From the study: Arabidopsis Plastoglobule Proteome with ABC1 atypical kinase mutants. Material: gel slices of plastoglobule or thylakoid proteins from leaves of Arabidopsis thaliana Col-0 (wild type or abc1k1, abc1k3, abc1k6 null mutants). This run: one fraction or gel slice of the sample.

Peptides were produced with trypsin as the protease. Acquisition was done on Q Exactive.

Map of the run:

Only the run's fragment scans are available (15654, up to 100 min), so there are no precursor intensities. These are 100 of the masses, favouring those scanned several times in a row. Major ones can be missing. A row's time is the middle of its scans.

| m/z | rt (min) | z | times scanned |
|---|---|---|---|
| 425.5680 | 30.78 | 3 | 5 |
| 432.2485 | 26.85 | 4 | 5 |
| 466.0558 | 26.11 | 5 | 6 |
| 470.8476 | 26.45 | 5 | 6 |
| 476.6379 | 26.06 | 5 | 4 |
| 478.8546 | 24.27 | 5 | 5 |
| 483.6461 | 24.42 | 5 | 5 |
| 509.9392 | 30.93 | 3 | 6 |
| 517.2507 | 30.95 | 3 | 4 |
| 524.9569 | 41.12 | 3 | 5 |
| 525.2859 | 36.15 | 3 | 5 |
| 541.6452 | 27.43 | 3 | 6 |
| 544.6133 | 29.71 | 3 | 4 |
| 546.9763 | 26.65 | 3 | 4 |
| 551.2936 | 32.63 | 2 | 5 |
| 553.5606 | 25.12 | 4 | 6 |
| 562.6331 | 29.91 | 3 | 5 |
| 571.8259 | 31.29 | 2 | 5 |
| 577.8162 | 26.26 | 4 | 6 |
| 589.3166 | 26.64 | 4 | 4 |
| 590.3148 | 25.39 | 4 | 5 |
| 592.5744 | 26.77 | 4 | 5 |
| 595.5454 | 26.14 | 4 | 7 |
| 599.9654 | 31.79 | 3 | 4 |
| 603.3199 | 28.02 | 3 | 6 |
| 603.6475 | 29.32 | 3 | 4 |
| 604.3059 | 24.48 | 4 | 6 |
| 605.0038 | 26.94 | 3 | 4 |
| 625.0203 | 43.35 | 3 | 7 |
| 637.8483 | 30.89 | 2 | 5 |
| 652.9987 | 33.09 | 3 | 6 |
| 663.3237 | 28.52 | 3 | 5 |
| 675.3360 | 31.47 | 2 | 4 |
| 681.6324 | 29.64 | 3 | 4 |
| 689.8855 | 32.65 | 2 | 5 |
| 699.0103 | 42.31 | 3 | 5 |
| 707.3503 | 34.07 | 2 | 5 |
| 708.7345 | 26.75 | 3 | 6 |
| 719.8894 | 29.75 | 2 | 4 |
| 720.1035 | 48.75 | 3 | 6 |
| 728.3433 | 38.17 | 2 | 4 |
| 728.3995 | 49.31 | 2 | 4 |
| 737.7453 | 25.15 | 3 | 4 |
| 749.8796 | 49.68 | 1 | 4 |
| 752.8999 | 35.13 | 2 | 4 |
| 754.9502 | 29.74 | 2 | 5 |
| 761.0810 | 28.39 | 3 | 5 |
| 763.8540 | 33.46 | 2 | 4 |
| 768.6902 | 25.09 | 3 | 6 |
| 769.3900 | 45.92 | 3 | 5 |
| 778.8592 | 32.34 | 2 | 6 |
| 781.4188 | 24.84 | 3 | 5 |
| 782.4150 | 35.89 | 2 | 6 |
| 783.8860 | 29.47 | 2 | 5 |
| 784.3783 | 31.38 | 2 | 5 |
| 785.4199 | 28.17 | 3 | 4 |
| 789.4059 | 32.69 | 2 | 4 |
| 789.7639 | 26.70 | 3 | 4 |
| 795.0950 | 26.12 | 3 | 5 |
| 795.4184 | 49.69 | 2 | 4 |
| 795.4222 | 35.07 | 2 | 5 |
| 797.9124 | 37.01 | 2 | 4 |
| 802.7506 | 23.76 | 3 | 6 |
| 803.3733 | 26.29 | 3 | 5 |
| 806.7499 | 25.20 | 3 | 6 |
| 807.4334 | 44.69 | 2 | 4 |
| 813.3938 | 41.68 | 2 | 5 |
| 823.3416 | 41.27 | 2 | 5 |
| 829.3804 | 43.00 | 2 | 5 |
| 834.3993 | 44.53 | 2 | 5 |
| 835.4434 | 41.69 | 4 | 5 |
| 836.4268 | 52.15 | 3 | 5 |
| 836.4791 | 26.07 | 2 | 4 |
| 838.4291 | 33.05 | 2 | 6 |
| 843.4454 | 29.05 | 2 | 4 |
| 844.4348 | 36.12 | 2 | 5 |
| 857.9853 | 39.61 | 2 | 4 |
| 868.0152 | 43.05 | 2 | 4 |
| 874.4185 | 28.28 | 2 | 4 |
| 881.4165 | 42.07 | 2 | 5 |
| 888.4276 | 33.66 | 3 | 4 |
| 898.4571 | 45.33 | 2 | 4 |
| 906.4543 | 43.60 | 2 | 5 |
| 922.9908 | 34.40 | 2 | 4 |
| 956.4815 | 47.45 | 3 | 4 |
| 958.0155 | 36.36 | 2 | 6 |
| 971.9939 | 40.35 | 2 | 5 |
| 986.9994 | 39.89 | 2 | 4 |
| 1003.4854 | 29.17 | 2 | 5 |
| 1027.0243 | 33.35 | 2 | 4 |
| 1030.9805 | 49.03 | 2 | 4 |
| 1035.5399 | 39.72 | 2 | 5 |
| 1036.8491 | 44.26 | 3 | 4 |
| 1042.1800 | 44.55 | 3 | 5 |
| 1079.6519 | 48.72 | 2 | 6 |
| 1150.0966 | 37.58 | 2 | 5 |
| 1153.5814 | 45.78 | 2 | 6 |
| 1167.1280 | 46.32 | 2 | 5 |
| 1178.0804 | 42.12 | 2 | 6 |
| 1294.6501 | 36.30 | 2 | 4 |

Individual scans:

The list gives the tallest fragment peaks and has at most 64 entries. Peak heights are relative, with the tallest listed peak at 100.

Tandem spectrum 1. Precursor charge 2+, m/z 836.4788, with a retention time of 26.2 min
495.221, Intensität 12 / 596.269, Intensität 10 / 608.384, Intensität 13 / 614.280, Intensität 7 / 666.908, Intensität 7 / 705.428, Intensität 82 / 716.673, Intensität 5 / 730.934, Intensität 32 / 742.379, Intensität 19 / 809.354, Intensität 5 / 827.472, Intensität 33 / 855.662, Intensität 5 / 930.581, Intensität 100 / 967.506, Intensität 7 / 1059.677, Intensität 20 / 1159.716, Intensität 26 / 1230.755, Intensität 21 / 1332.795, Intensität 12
Peak identities:
- b6-H2O, 495.221
- b7-H2O, 596.269
- y6, 608.384
- b7, 614.280
- y7, 705.428
- b8, 742.379
- parent-H2O²⁺, 827.472
- y9, 930.581
- b10, 967.506
- y11, 1159.716
- y12, 1230.755
Top candidate: PDGATATKPKPPPIGPK (0.90)
Source protein: Photosystem I reaction center subunit IV A, chloroplastic (PSAE1, Q9S831)

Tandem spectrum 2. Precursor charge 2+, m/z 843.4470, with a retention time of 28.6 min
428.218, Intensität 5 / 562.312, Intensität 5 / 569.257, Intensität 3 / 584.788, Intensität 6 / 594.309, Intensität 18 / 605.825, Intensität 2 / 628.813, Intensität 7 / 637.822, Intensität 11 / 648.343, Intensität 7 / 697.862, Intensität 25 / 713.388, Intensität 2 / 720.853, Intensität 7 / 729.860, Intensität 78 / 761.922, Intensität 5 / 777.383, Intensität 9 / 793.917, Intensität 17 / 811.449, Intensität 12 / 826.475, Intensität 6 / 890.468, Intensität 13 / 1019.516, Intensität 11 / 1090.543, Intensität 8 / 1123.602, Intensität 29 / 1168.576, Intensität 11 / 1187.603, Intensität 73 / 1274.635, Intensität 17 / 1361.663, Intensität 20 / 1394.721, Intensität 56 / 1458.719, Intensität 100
Peak identities:
- PSSPAE internal, 569.257
- y11²⁺, 594.309
- y12-CH4SO²⁺, 605.825
- y12-H2O²⁺, 628.813
- y12²⁺, 637.822
- y6, 648.343
- y14-CH4SO²⁺, 697.862
- y7-CH4SO, 713.388
- y14-H2O²⁺, 720.853
- y14²⁺, 729.860
- y7, 777.383
- y15²⁺, 793.917
- parent-CH4SO²⁺, 811.449
- y8-CH4SO, 826.475
- y8, 890.468
- y9, 1019.516
- y10, 1090.543
- y11-CH4SO, 1123.602
- y11, 1187.603
- y12, 1274.635
- y13, 1361.663
- y14-CH4SO, 1394.721
- y14, 1458.719
Top candidate: VKPSSPAELESLM[Oxidation]GPK (0.99)
Source protein: Glycine cleavage system H protein 1, mitochondrial (GDH1, P25855)

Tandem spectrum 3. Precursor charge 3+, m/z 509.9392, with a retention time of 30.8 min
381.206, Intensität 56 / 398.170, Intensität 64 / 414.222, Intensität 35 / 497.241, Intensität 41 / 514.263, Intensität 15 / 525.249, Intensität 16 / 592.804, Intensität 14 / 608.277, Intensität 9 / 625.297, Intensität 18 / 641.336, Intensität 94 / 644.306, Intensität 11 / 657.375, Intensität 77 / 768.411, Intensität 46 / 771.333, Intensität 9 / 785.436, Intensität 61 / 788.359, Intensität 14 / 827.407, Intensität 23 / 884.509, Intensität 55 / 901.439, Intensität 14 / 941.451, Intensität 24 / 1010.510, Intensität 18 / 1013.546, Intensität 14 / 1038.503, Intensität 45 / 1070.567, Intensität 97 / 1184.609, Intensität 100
Peak identities:
- PNGE internal, 398.170
- PNGEV internal, 497.241
- y10²⁺, 592.804
- PNGEVQ internal, 625.297
- y11²⁺, 641.336
- b6, 644.306
- y5, 657.375
- y6-NH3, 768.411
- y6, 785.436
- y7, 884.509
- y8, 1013.546
- y9, 1070.567
- y10, 1184.609
Top candidate: VFPNGEVQYLHPK (0.99)
Source protein: Photosystem I reaction center subunit II-1, chloroplastic (psaD1, Q9S7H1) (or a close relative)

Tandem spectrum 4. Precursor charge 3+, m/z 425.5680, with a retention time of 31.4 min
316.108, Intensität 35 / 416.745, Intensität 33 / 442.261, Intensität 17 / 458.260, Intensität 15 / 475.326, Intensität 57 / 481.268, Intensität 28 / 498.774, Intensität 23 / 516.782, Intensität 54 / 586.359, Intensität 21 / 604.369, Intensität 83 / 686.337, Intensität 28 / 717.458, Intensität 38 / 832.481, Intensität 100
Peak identities:
- y7²⁺, 416.745
- ESLK internal, 458.260
- y4, 475.326
- y8²⁺, 481.268
- y9²⁺, 516.782
- y5-H2O, 586.359
- y5, 604.369
- y6, 717.458
- y7, 832.481
Top candidate: ELAEDIESLKK (0.99)
Source protein: Protein CURVATURE THYLAKOID 1A, chloroplastic (CURT1A, O04616)

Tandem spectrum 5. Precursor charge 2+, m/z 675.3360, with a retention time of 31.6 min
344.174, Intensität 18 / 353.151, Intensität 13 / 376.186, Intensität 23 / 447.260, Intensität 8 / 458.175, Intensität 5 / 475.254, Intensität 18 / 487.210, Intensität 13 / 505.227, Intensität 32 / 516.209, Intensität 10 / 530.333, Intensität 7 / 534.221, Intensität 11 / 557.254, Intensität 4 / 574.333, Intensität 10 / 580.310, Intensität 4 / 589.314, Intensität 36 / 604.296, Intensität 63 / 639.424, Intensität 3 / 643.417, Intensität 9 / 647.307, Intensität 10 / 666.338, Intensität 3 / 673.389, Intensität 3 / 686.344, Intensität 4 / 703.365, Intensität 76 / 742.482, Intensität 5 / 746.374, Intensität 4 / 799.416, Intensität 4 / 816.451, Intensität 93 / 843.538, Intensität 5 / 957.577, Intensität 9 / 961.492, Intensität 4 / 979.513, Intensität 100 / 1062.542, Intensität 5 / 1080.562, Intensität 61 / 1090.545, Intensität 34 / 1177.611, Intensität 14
Peak identities:
- b4-H2O, 353.151
- y3, 376.186
- PTYL internal, 475.254
- y4, 505.227
- b5-H2O, 516.209
- b5, 534.221
- y10-H2O²⁺, 580.310
- y10²⁺, 589.314
- y5, 604.296
- b6, 647.307
- y6-NH3, 686.344
- y6, 703.365
- b7, 746.374
- y7-NH3, 799.416
- y7, 816.451
- y8, 979.513
- y9-H2O, 1062.542
- y9, 1080.562
- y10, 1177.611
Top candidate: GDPTYLVVENDK (0.99)
Source protein: Cytochrome b6-f complex iron-sulfur subunit, chloroplastic (petC, Q9ZR03)

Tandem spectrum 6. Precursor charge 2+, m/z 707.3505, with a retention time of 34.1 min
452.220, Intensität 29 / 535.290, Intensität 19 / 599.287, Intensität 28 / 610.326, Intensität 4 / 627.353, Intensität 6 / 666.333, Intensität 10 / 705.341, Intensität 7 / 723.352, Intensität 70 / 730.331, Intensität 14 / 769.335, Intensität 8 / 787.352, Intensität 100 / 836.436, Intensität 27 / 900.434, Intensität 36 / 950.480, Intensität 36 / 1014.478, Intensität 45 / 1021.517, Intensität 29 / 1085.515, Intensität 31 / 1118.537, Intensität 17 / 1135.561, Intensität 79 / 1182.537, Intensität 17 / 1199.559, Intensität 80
Peak identities:
- y4, 452.220
- y5-CH4SO, 535.290
- y5, 599.287
- b6-NH3, 610.326
- b6, 627.353
- y6-CH4SO, 666.333
- y7-CH4SO, 723.352
- y6, 730.331
- y7-H2O, 769.335
- y7, 787.352
- y8-CH4SO, 836.436
- y8, 900.434
- y9-CH4SO, 950.480
- y9, 1014.478
- y10-CH4SO, 1021.517
- y10, 1085.515
- y11-CH4SO, 1135.561
- y11-NH3, 1182.537
- y11, 1199.559
Top candidate: TINANIGMFGTM[Oxidation]K (0.99)
Source protein: ATP synthase subunit b, chloroplastic (atpF, P56759)

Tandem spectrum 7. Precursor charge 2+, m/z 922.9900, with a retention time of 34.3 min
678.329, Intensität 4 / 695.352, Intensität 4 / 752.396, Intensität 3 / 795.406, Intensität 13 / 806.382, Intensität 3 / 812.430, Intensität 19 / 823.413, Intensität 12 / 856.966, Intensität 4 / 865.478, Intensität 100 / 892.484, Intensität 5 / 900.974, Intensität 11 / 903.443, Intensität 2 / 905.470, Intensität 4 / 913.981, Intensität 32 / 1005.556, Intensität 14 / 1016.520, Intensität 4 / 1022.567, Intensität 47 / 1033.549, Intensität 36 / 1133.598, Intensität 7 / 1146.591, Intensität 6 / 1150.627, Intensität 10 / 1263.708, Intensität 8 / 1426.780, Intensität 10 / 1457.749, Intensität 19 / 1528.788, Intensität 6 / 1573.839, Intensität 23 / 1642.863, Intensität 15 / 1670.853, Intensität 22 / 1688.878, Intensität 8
Peak identities:
- b5-NH3, 678.329
- b5, 695.352
- y8-NH3, 795.406
- b6-NH3, 806.382
- y8, 812.430
- b6, 823.413
- y15-NH3²⁺, 856.966
- y15²⁺, 865.478
- b7-NH3, 903.443
- parent-H2O²⁺, 913.981
- a8, 1005.556
- b8-NH3, 1016.520
- y10, 1022.567
- b8, 1033.549
- y11-NH3, 1133.598
- y11, 1150.627
- y12, 1263.708
- y13, 1426.780
- b12, 1457.749
- b13, 1528.788
- y14, 1573.839
- a15, 1642.863
- b15, 1670.853
Top candidate: DRFYLQPLPPTEAAAR (0.99)
Source protein: Oxygen-evolving enhancer protein 3-1, chloroplastic (PSBQ1, Q9XFT3)

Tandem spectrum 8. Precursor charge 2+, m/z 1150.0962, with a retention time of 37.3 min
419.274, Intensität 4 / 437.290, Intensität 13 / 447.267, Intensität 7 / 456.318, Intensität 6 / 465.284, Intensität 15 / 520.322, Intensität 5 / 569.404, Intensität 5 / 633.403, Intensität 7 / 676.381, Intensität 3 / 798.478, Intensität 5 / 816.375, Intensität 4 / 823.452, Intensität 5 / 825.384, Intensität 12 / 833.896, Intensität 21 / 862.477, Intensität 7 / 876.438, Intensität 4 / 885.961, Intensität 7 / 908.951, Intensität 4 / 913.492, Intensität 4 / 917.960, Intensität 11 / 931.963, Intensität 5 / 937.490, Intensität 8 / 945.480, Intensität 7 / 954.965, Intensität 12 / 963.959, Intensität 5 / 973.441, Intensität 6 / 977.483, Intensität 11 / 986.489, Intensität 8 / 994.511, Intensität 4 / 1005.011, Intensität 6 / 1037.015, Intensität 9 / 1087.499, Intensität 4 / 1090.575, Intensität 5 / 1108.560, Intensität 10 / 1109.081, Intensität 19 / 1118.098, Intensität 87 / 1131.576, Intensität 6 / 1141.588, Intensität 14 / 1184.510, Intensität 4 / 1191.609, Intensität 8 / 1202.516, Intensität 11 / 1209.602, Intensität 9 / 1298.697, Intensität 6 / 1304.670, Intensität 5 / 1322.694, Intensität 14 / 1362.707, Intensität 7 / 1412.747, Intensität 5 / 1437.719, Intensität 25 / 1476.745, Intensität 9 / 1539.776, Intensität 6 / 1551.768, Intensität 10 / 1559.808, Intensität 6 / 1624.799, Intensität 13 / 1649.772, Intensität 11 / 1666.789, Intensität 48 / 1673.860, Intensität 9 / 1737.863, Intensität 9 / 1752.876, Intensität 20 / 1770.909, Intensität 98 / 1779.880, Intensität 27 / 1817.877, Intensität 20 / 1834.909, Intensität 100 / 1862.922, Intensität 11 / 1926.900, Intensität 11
Peak identities:
- a4, 437.290
- b4-H2O, 447.267
- y4-CH4SO, 456.318
- b4, 465.284
- y4, 520.322
- y5-CH4SO, 569.404
- y5, 633.403
- b6, 676.381
- y7-CH4SO, 798.478
- b7, 823.452
- b15-NH3²⁺, 825.384
- b15²⁺, 833.896
- y7, 862.477
- y16-CH4SO²⁺, 885.961
- y16-H2O²⁺, 908.951
- y16²⁺, 917.960
- b8, 937.490
- b17-H2O²⁺, 954.965
- b17²⁺, 963.959
- y17²⁺, 986.489
- b9, 994.511
- y18-CH4SO²⁺, 1005.011
- y18²⁺, 1037.015
- y9, 1090.575
- b10, 1108.560
- parent-CH4SO²⁺, 1118.098
- parent-NH3²⁺, 1141.588
- b11, 1209.602
- y12-CH4SO, 1298.697
- b12-H2O, 1304.670
- b12, 1322.694
- y12, 1362.707
- y13-CH4SO, 1412.747
- b13, 1437.719
- y13, 1476.745
- b14, 1551.768
- y14-CH4SO, 1559.808
- b15-NH3, 1649.772
- b15, 1666.789
- y15-CH4SO, 1673.860
- y15, 1737.863
- y16-CH4SO, 1770.909
- b16, 1779.880
- y16-NH3, 1817.877
- y16, 1834.909
- b17-CH4SO, 1862.922
- b17, 1926.900
Top candidate: IITHPNFNGNTLDNDIM[Oxidation]LIK (0.99)
Source protein: Trypsin (P00761, Sus scrofa), a common contaminant

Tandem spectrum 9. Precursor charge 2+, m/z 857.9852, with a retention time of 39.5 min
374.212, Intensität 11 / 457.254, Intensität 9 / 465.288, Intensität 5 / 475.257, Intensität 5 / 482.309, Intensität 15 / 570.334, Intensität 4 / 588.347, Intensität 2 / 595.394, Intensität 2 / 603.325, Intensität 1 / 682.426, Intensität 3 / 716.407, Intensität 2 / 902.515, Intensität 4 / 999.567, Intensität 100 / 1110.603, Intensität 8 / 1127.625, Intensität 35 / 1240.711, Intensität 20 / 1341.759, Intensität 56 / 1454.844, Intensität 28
Peak identities:
- b3, 374.212
- b4-H2O, 457.254
- y4-NH3, 465.288
- b4, 475.257
- y4, 482.309
- b5-H2O, 570.334
- b5, 588.347
- y5, 595.394
- y6, 682.426
- b6, 716.407
- y8, 902.515
- y9, 999.567
- y10-NH3, 1110.603
- y10, 1127.625
- y11, 1240.711
- y12, 1341.759
- y13, 1454.844
Top candidate: M[Oxidation]IITLQPGYSIPPLR (0.99)
Source protein: Large ribosomal subunit protein uL23cz/uL23cy (rpl23-A, P61845)

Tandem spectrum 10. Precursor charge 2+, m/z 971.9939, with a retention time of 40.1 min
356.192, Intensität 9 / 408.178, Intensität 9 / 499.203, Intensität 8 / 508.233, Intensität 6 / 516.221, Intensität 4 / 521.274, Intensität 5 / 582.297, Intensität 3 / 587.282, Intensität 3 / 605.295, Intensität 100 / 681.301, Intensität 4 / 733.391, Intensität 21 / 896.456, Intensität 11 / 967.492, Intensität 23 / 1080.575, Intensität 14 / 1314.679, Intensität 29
Peak identities:
- b3, 356.192
- b4-NH3, 499.203
- b4, 516.221
- y6-H2O, 587.282
- y6, 605.295
- y7, 733.391
- y8, 896.456
- y9, 967.492
- y10, 1080.575
- y12, 1314.679
Top candidate: QVQC[Carbamidomethyl]ISFIAYKPPSFTG (0.99)
Source protein: Ribulose bisphosphate carboxylase small subunit 1A, chloroplastic (RBCS-1A, P10795)

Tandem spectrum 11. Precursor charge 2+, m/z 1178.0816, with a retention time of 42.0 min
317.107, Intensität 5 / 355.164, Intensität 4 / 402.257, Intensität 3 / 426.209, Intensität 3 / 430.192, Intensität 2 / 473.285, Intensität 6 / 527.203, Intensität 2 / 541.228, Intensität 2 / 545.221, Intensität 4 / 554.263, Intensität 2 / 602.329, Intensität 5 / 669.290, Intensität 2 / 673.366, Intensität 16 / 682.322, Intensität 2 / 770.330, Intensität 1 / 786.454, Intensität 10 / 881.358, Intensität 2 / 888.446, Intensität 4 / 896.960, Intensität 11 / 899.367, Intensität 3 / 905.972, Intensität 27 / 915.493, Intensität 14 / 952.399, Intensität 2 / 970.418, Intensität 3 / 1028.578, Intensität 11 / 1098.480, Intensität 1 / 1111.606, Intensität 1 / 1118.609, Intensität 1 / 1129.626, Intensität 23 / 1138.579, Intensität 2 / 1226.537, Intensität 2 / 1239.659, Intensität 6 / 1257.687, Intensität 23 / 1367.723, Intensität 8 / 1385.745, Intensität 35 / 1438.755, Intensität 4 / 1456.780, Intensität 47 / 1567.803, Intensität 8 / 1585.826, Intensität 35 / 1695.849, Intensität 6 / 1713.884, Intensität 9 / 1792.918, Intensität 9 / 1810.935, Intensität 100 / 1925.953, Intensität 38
Peak identities:
- b3, 317.107
- PQE internal, 355.164
- b4, 430.192
- y4, 473.285
- b5, 545.221
- PQEAQ internal, 554.263
- y5, 602.329
- y6, 673.366
- PQEAQQ internal, 682.322
- b7, 770.330
- y7, 786.454
- y16-H2O²⁺, 896.960
- y16²⁺, 905.972
- y8, 915.493
- b9-H2O, 952.399
- b9, 970.418
- y9, 1028.578
- b10, 1098.480
- y10-H2O, 1111.606
- y10, 1129.626
- b11, 1226.537
- y11, 1257.687
- y12-H2O, 1367.723
- y12, 1385.745
- y13, 1456.780
- y14-H2O, 1567.803
- y14, 1585.826
- y15, 1713.884
- y16-H2O, 1792.918
- y16, 1810.935
- y17, 1925.953
Top candidate: NSDIDPQEAQQTLEIAEANLR (0.99)
Source protein: ATP synthase epsilon chain, chloroplastic (atpE, P09468)

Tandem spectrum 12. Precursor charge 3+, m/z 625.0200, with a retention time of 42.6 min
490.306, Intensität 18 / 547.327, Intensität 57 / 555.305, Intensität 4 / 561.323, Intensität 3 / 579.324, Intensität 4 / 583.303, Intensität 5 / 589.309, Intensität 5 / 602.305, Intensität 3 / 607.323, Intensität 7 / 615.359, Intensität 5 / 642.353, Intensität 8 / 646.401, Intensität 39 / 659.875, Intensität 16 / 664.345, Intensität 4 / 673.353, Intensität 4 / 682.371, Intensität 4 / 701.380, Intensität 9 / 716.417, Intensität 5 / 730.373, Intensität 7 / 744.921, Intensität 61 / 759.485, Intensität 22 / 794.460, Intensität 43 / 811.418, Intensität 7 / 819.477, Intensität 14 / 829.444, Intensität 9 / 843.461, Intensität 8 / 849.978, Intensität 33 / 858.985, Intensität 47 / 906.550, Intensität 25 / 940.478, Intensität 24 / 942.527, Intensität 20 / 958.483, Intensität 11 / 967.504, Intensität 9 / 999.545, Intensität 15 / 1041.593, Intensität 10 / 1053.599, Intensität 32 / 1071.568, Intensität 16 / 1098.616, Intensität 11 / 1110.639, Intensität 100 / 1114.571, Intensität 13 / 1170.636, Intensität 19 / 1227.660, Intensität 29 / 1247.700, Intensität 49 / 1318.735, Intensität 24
Peak identities:
- y4, 490.306
- y5, 547.327
- y6, 646.401
- y12²⁺, 659.875
- y13²⁺, 716.417
- y14²⁺, 744.921
- y7, 759.485
- y15²⁺, 794.460
- y16-H2O²⁺, 849.978
- y16²⁺, 858.985
- y8, 906.550
- b10, 967.504
- y10, 1110.639
- b11, 1114.571
- b12, 1227.660
- y11, 1247.700
- y12, 1318.735
Top candidate: GVEVGLAHGFFLVGPFVK (0.99)
Source protein: Photosystem I reaction center subunit XI, chloroplastic (PSAL, Q9SUI4)

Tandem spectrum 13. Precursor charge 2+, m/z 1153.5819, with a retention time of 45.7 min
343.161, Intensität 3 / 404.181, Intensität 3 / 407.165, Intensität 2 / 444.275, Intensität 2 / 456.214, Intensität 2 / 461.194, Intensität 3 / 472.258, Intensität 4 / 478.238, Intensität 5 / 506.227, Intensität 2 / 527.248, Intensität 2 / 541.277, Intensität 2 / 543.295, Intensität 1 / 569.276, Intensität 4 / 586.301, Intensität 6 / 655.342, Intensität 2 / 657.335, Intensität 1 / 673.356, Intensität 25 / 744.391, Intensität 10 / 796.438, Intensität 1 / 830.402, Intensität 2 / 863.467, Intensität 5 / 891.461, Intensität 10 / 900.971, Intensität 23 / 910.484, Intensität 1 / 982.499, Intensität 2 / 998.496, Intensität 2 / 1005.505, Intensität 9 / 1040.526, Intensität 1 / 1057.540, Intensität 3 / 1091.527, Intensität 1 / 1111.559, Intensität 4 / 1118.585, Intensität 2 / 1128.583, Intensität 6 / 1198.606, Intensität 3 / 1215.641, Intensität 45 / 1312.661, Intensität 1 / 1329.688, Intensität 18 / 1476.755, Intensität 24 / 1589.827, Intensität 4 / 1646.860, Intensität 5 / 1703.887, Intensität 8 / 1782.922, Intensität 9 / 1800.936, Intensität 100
Peak identities:
- b4, 343.161
- PTQE internal, 456.214
- IFNP internal, 472.258
- b5, 506.227
- PTQEA internal, 527.248
- PLNFA internal, 543.295
- PGGIFN internal, 586.301
- y6-H2O, 655.342
- y6, 673.356
- y7, 744.391
- b9, 830.402
- y8, 891.461
- y17²⁺, 900.971
- y18²⁺, 982.499
- y9, 1005.505
- b11, 1091.527
- y10, 1118.585
- y11-NH3, 1198.606
- y11, 1215.641
- y12-NH3, 1312.661
- y12, 1329.688
- y13, 1476.755
- y14, 1589.827
- y15, 1646.860
- y16, 1703.887
- y17-H2O, 1782.922
- y17, 1800.936
Top candidate: GEVGYPGGIFNPLNFAPTQEAK (0.99)
Source protein: Chlorophyll a-b binding protein 4, chloroplastic (LHCA4, P27521)

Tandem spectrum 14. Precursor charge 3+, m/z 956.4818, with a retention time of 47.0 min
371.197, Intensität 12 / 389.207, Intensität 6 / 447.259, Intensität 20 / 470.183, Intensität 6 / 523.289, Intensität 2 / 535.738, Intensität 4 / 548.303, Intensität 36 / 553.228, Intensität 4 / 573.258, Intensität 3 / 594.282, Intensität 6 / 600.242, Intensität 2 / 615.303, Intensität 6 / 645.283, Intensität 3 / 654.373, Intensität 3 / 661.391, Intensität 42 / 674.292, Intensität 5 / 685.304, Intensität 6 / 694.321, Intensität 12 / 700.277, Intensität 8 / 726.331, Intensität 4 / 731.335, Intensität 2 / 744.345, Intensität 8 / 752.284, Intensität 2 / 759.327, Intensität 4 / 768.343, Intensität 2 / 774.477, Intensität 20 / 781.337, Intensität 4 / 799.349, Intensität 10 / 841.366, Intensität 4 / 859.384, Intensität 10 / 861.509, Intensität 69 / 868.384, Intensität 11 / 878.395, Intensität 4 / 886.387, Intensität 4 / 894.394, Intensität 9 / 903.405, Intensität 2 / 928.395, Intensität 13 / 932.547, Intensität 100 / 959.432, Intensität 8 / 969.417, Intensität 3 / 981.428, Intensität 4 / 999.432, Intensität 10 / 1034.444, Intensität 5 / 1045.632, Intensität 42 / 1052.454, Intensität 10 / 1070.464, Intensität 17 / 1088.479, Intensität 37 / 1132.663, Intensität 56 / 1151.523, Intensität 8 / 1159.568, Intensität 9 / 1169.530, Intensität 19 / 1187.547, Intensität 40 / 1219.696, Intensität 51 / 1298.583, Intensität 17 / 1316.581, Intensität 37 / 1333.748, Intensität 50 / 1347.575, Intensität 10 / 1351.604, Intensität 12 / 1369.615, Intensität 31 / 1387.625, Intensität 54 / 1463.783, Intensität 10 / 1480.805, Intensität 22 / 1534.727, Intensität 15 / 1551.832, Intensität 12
Peak identities:
- b4-H2O, 371.197
- b4, 389.207
- y4, 447.259
- y5, 548.303
- b6, 615.303
- y6, 661.391
- PEENTE internal, 700.277
- b7-H2O, 726.331
- b7, 744.345
- y7, 774.477
- b8-NH3, 841.366
- y8, 861.509
- y9, 932.547
- b9, 959.432
- y10, 1045.632
- b10-H2O, 1070.464
- b10, 1088.479
- y11, 1132.663
- b11-H2O, 1169.530
- b11, 1187.547
- y12, 1219.696
- b12-H2O, 1298.583
- b12, 1316.581
- y13, 1333.748
- b13-H2O, 1369.615
- b13, 1387.625
- y14-NH3, 1463.783
- y14, 1480.805
- y15, 1551.832
Top candidate: LSTSPEENTEVEAFNSSLASLITSVNK (0.99)
Source protein: Thylakoid lumenal 16.5 kDa protein, chloroplastic (At4g02530, O22773)

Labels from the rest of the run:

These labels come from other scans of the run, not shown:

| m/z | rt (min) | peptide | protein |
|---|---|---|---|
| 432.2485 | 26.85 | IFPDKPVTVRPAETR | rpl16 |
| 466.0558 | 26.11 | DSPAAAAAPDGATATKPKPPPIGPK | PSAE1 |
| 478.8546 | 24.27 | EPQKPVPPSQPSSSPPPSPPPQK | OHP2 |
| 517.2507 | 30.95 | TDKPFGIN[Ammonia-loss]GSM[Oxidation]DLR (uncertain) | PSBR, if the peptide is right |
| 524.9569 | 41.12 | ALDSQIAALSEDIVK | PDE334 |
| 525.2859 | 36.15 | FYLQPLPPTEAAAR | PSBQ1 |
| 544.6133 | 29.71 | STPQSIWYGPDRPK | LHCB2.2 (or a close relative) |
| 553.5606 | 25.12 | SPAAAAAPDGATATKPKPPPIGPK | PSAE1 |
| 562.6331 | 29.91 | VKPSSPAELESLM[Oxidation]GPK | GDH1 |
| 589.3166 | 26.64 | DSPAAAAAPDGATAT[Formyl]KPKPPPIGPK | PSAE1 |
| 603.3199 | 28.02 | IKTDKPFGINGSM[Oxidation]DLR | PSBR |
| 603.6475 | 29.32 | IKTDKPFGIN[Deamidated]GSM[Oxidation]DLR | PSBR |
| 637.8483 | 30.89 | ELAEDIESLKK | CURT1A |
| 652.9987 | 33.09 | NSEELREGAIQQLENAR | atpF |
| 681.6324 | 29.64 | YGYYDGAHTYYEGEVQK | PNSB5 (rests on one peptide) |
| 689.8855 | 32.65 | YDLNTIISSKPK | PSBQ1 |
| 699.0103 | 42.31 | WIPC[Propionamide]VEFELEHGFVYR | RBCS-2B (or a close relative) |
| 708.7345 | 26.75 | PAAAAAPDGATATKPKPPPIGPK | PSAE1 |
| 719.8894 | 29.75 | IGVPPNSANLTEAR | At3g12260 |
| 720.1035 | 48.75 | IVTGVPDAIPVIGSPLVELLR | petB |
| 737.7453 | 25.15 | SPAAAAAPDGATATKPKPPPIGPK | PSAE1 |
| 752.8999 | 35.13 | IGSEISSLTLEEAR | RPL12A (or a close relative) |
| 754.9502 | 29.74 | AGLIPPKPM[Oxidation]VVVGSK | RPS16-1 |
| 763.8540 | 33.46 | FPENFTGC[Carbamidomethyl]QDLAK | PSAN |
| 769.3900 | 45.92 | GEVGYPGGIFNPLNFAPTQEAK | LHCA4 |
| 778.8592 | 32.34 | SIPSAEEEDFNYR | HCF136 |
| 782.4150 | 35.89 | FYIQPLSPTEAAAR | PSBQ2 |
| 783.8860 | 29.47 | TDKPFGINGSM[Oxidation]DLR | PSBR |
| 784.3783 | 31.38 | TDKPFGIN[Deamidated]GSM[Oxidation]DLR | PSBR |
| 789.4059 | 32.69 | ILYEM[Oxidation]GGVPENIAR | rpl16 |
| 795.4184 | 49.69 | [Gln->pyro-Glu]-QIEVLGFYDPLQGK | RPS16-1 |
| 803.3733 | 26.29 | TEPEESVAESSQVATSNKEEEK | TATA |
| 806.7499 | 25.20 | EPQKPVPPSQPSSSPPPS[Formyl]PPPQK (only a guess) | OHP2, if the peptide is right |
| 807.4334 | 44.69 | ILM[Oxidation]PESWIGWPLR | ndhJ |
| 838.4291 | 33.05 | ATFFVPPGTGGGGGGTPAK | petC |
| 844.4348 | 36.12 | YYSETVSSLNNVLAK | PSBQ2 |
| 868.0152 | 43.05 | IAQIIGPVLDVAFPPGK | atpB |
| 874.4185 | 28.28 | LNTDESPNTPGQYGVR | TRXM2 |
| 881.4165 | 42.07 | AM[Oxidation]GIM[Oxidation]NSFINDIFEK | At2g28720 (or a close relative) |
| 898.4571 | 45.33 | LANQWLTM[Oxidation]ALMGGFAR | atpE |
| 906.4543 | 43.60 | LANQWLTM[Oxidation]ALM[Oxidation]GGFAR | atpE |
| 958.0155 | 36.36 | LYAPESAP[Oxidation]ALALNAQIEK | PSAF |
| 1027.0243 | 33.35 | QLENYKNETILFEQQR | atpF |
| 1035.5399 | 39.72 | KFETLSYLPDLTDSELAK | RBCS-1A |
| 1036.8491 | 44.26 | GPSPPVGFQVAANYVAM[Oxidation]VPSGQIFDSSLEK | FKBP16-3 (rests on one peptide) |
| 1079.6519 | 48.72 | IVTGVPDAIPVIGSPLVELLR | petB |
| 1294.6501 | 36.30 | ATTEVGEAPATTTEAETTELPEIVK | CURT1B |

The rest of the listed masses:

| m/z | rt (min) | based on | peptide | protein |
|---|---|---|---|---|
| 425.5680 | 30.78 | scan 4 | ELAEDIESLKK | CURT1A |
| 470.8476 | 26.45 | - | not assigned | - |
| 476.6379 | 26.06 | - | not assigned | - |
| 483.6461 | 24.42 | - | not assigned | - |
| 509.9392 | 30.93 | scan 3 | VFPNGEVQYLHPK | psaD1 (or a close relative) |
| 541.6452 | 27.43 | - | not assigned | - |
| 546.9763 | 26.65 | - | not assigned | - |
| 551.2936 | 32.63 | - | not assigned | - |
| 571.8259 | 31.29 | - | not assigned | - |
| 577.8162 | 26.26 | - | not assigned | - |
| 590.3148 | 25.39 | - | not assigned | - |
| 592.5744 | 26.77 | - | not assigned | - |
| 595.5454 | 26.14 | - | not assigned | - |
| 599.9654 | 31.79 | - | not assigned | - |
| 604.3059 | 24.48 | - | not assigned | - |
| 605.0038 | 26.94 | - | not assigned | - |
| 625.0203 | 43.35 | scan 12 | GVEVGLAHGFFLVGPFVK | PSAL |
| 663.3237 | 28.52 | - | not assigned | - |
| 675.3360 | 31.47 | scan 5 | GDPTYLVVENDK | petC |
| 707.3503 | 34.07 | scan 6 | TINANIGMFGTM[Oxidation]K | atpF |
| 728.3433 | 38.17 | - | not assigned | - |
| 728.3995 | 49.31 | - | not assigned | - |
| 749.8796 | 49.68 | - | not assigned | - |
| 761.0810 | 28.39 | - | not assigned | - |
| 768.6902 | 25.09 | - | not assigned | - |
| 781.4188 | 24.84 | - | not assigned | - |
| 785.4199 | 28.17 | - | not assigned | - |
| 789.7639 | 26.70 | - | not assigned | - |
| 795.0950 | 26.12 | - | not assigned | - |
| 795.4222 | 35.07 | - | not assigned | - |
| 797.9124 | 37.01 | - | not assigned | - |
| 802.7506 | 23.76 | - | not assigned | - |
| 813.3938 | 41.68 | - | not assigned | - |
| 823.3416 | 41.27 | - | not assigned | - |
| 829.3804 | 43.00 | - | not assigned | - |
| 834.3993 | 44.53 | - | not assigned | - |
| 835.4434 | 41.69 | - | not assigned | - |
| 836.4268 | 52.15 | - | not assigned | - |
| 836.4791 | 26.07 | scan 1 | PDGATATKPKPPPIGPK | PSAE1 |
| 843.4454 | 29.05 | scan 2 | VKPSSPAELESLM[Oxidation]GPK | GDH1 |
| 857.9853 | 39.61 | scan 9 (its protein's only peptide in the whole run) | M[Oxidation]IITLQPGYSIPPLR | rpl23-A (rests on one peptide) |
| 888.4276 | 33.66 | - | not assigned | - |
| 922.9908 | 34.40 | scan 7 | DRFYLQPLPPTEAAAR | PSBQ1 |
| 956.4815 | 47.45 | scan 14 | LSTSPEENTEVEAFNSSLASLITSVNK | At4g02530 |
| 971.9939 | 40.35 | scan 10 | QVQC[Carbamidomethyl]ISFIAYKPPSFTG | RBCS-1A |
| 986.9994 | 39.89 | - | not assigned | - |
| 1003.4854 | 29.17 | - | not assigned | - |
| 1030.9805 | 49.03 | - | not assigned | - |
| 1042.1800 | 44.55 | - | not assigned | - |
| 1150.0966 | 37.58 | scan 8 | IITHPNFNGNTLDNDIM[Oxidation]LIK | Trypsin (P00761) of Sus scrofa, a contaminant |
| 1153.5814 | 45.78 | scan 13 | GEVGYPGGIFNPLNFAPTQEAK | LHCA4 |
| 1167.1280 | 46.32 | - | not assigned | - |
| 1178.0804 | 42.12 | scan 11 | NSDIDPQEAQQTLEIAEANLR | atpE |

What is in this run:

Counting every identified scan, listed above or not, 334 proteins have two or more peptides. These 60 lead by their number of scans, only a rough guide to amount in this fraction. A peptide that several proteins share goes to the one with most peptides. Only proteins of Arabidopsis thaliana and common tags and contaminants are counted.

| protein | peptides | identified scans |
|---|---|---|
| Trypsin (P00761, Sus scrofa), a common contaminant | 13 | 353 |
| Ribulose bisphosphate carboxylase small subunit 2B, chloroplastic (RBCS-2B, P10797) (or a close relative) | 22 | 347 |
| Photosystem I reaction center subunit IV A, chloroplastic (PSAE1, Q9S831) | 30 | 278 |
| Oxygen-evolving enhancer protein 3-1, chloroplastic (PSBQ1, Q9XFT3) | 26 | 266 |
| Cytochrome b559 subunit alpha (psbE, P56779) | 6 | 179 |
| ATP synthase epsilon chain, chloroplastic (atpE, P09468) | 24 | 154 |
| Photosystem II 10 kDa polypeptide, chloroplastic (PSBR, P27202) | 10 | 139 |
| Photosystem I reaction center subunit III, chloroplastic (PSAF, Q9SHE8) | 13 | 136 |
| Oxygen-evolving enhancer protein 3-2, chloroplastic (PSBQ2, Q41932) | 19 | 131 |
| Ribulose bisphosphate carboxylase small subunit 1A, chloroplastic (RBCS-1A, P10795) | 15 | 120 |
| Cytochrome b6-f complex iron-sulfur subunit, chloroplastic (petC, Q9ZR03) | 13 | 97 |
| ATP synthase subunit b, chloroplastic (atpF, P56759) | 20 | 89 |
| Photosystem I reaction center subunit XI, chloroplastic (PSAL, Q9SUI4) | 14 | 83 |
| AT4g32260/F10M6_100 (PDE334, Q42139) | 12 | 68 |
| Chlorophyll a-b binding protein 2, chloroplastic (LHCB1.1, P0CJ48) (or a close relative) | 19 | 54 |
| Photosystem I reaction center subunit II-1, chloroplastic (psaD1, Q9S7H1) (or a close relative) | 9 | 54 |
| Ribulose bisphosphate carboxylase small subunit 1B, chloroplastic (RBCS-1B, P10796) | 5 | 51 |
| Chlorophyll a-b binding protein CP26, chloroplastic (LHCB5, Q9XF89) | 14 | 47 |
| Chlorophyll a-b binding protein 4, chloroplastic (LHCA4, P27521) | 13 | 43 |
| Photosystem I reaction center subunit VI-1, chloroplastic (PSAH1, Q9SUI7) | 8 | 42 |
| ATP synthase subunit beta, chloroplastic (atpB, P19366) | 20 | 37 |
| Photosystem I reaction center subunit N, chloroplastic (PSAN, P49107) | 9 | 37 |
| Chlorophyll a-b binding protein 2.2, chloroplastic (LHCB2.2, Q9S7J7) | 11 | 36 |
| Protein CURVATURE THYLAKOID 1A, chloroplastic (CURT1A, O04616) | 8 | 36 |
| Light-harvesting complex-like protein OHP2, chloroplastic (OHP2, Q9FEC1) | 4 | 36 |
| Chlorophyll a-b binding protein 6, chloroplastic (LHCA1, Q01667) | 12 | 35 |
| Thylakoid soluble phosphoprotein (F13I12.120, Q9SD66) | 8 | 30 |
| Peptidyl-prolyl cis-trans isomerase CYP20-3, chloroplastic (CYP20-3, P34791) | 12 | 29 |
| Thylakoid lumenal 16.5 kDa protein, chloroplastic (At4g02530, O22773) | 7 | 26 |
| Plastocyanin major isoform, chloroplastic (DRT112, P42699) | 6 | 26 |
| Small ribosomal subunit protein bS16cy (RPS16-1, O65686) | 6 | 25 |
| Ribulose bisphosphate carboxylase large chain (rbcL, O03042) | 12 | 24 |
| Photosystem I reaction center subunit IV B, chloroplastic (PSAE2, Q9S714) | 10 | 24 |
| Cytochrome b6 (petB, P56773) | 5 | 23 |
| Peroxiredoxin Q, chloroplastic (PRXQ, Q9LU86) | 12 | 22 |
| ATP synthase subunit delta, chloroplastic (ATPD, Q9SSS9) | 11 | 22 |
| Large ribosomal subunit protein uL11c (RPL11, Q9MAP3) | 8 | 21 |
| Photosystem I chlorophyll a/b-binding protein 2, chloroplastic (LHCA2, Q9SYW8) | 12 | 20 |
| Ribulose bisphosphate carboxylase/oxygenase activase, chloroplastic (RCA, P10896) | 10 | 19 |
| Protein CURVATURE THYLAKOID 1B, chloroplastic (CURT1B, Q8LCA1) | 7 | 19 |
| Oxygen-evolving enhancer protein 1-1, chloroplastic (PSBO1, P23321) | 11 | 18 |
| Large ribosomal subunit protein bL9c (AT9943_LOCUS12757, A0A7G2EQ94) | 5 | 18 |
| Glycine cleavage system H protein 1, mitochondrial (GDH1, P25855) | 2 | 18 |
| Peroxiredoxin-2E, chloroplastic (PRXIIE, Q949U7) | 7 | 17 |
| Beta carbonic anhydrase 1, chloroplastic (BCA1, P27140) | 7 | 17 |
| Thiamine thiazole synthase, chloroplastic (THI1, Q38814) | 9 | 16 |
| NAD(P)H-quinone oxidoreductase subunit J, chloroplastic (ndhJ, P56754) | 7 | 16 |
| Chlorophyll a-b binding protein, chloroplastic (AN1_LOCUS1714, A0A654EA44) | 6 | 16 |
| Photosystem II D2 protein (psbD, P56761) | 5 | 16 |
| Glycine cleavage system H protein 3, mitochondrial (GDH3, Q9LQL0) | 4 | 16 |
| Photosystem II CP43 reaction center protein (psbC, P56778) | 7 | 15 |
| Photosystem II CP47 reaction center protein (psbB, P56777) | 7 | 15 |
| Photosystem I chlorophyll a/b-binding protein 3-1, chloroplastic (LHCA3, Q9SY97) | 6 | 15 |
| Photosynthetic NDH subunit of lumenal location 2, chloroplastic (PNSL2, Q9XI73) | 6 | 15 |
| Thioredoxin M2, chloroplastic (TRXM2, Q9SEU8) | 5 | 15 |
| Large ribosomal subunit protein uL16c (rpl16, P56793) | 4 | 15 |
| Chlorophyll a-b binding protein CP29.2, chloroplastic (LHCB4.2, Q9XF88) | 7 | 14 |
| hypothetical protein (AT9943_LOCUS7823, A0A7G2EE86) | 5 | 14 |
| Histone H4 (At1g07660, P59259) | 4 | 14 |
| Large ribosomal subunit protein bL27c (RPL27, Q9FLN4) | 6 | 13 |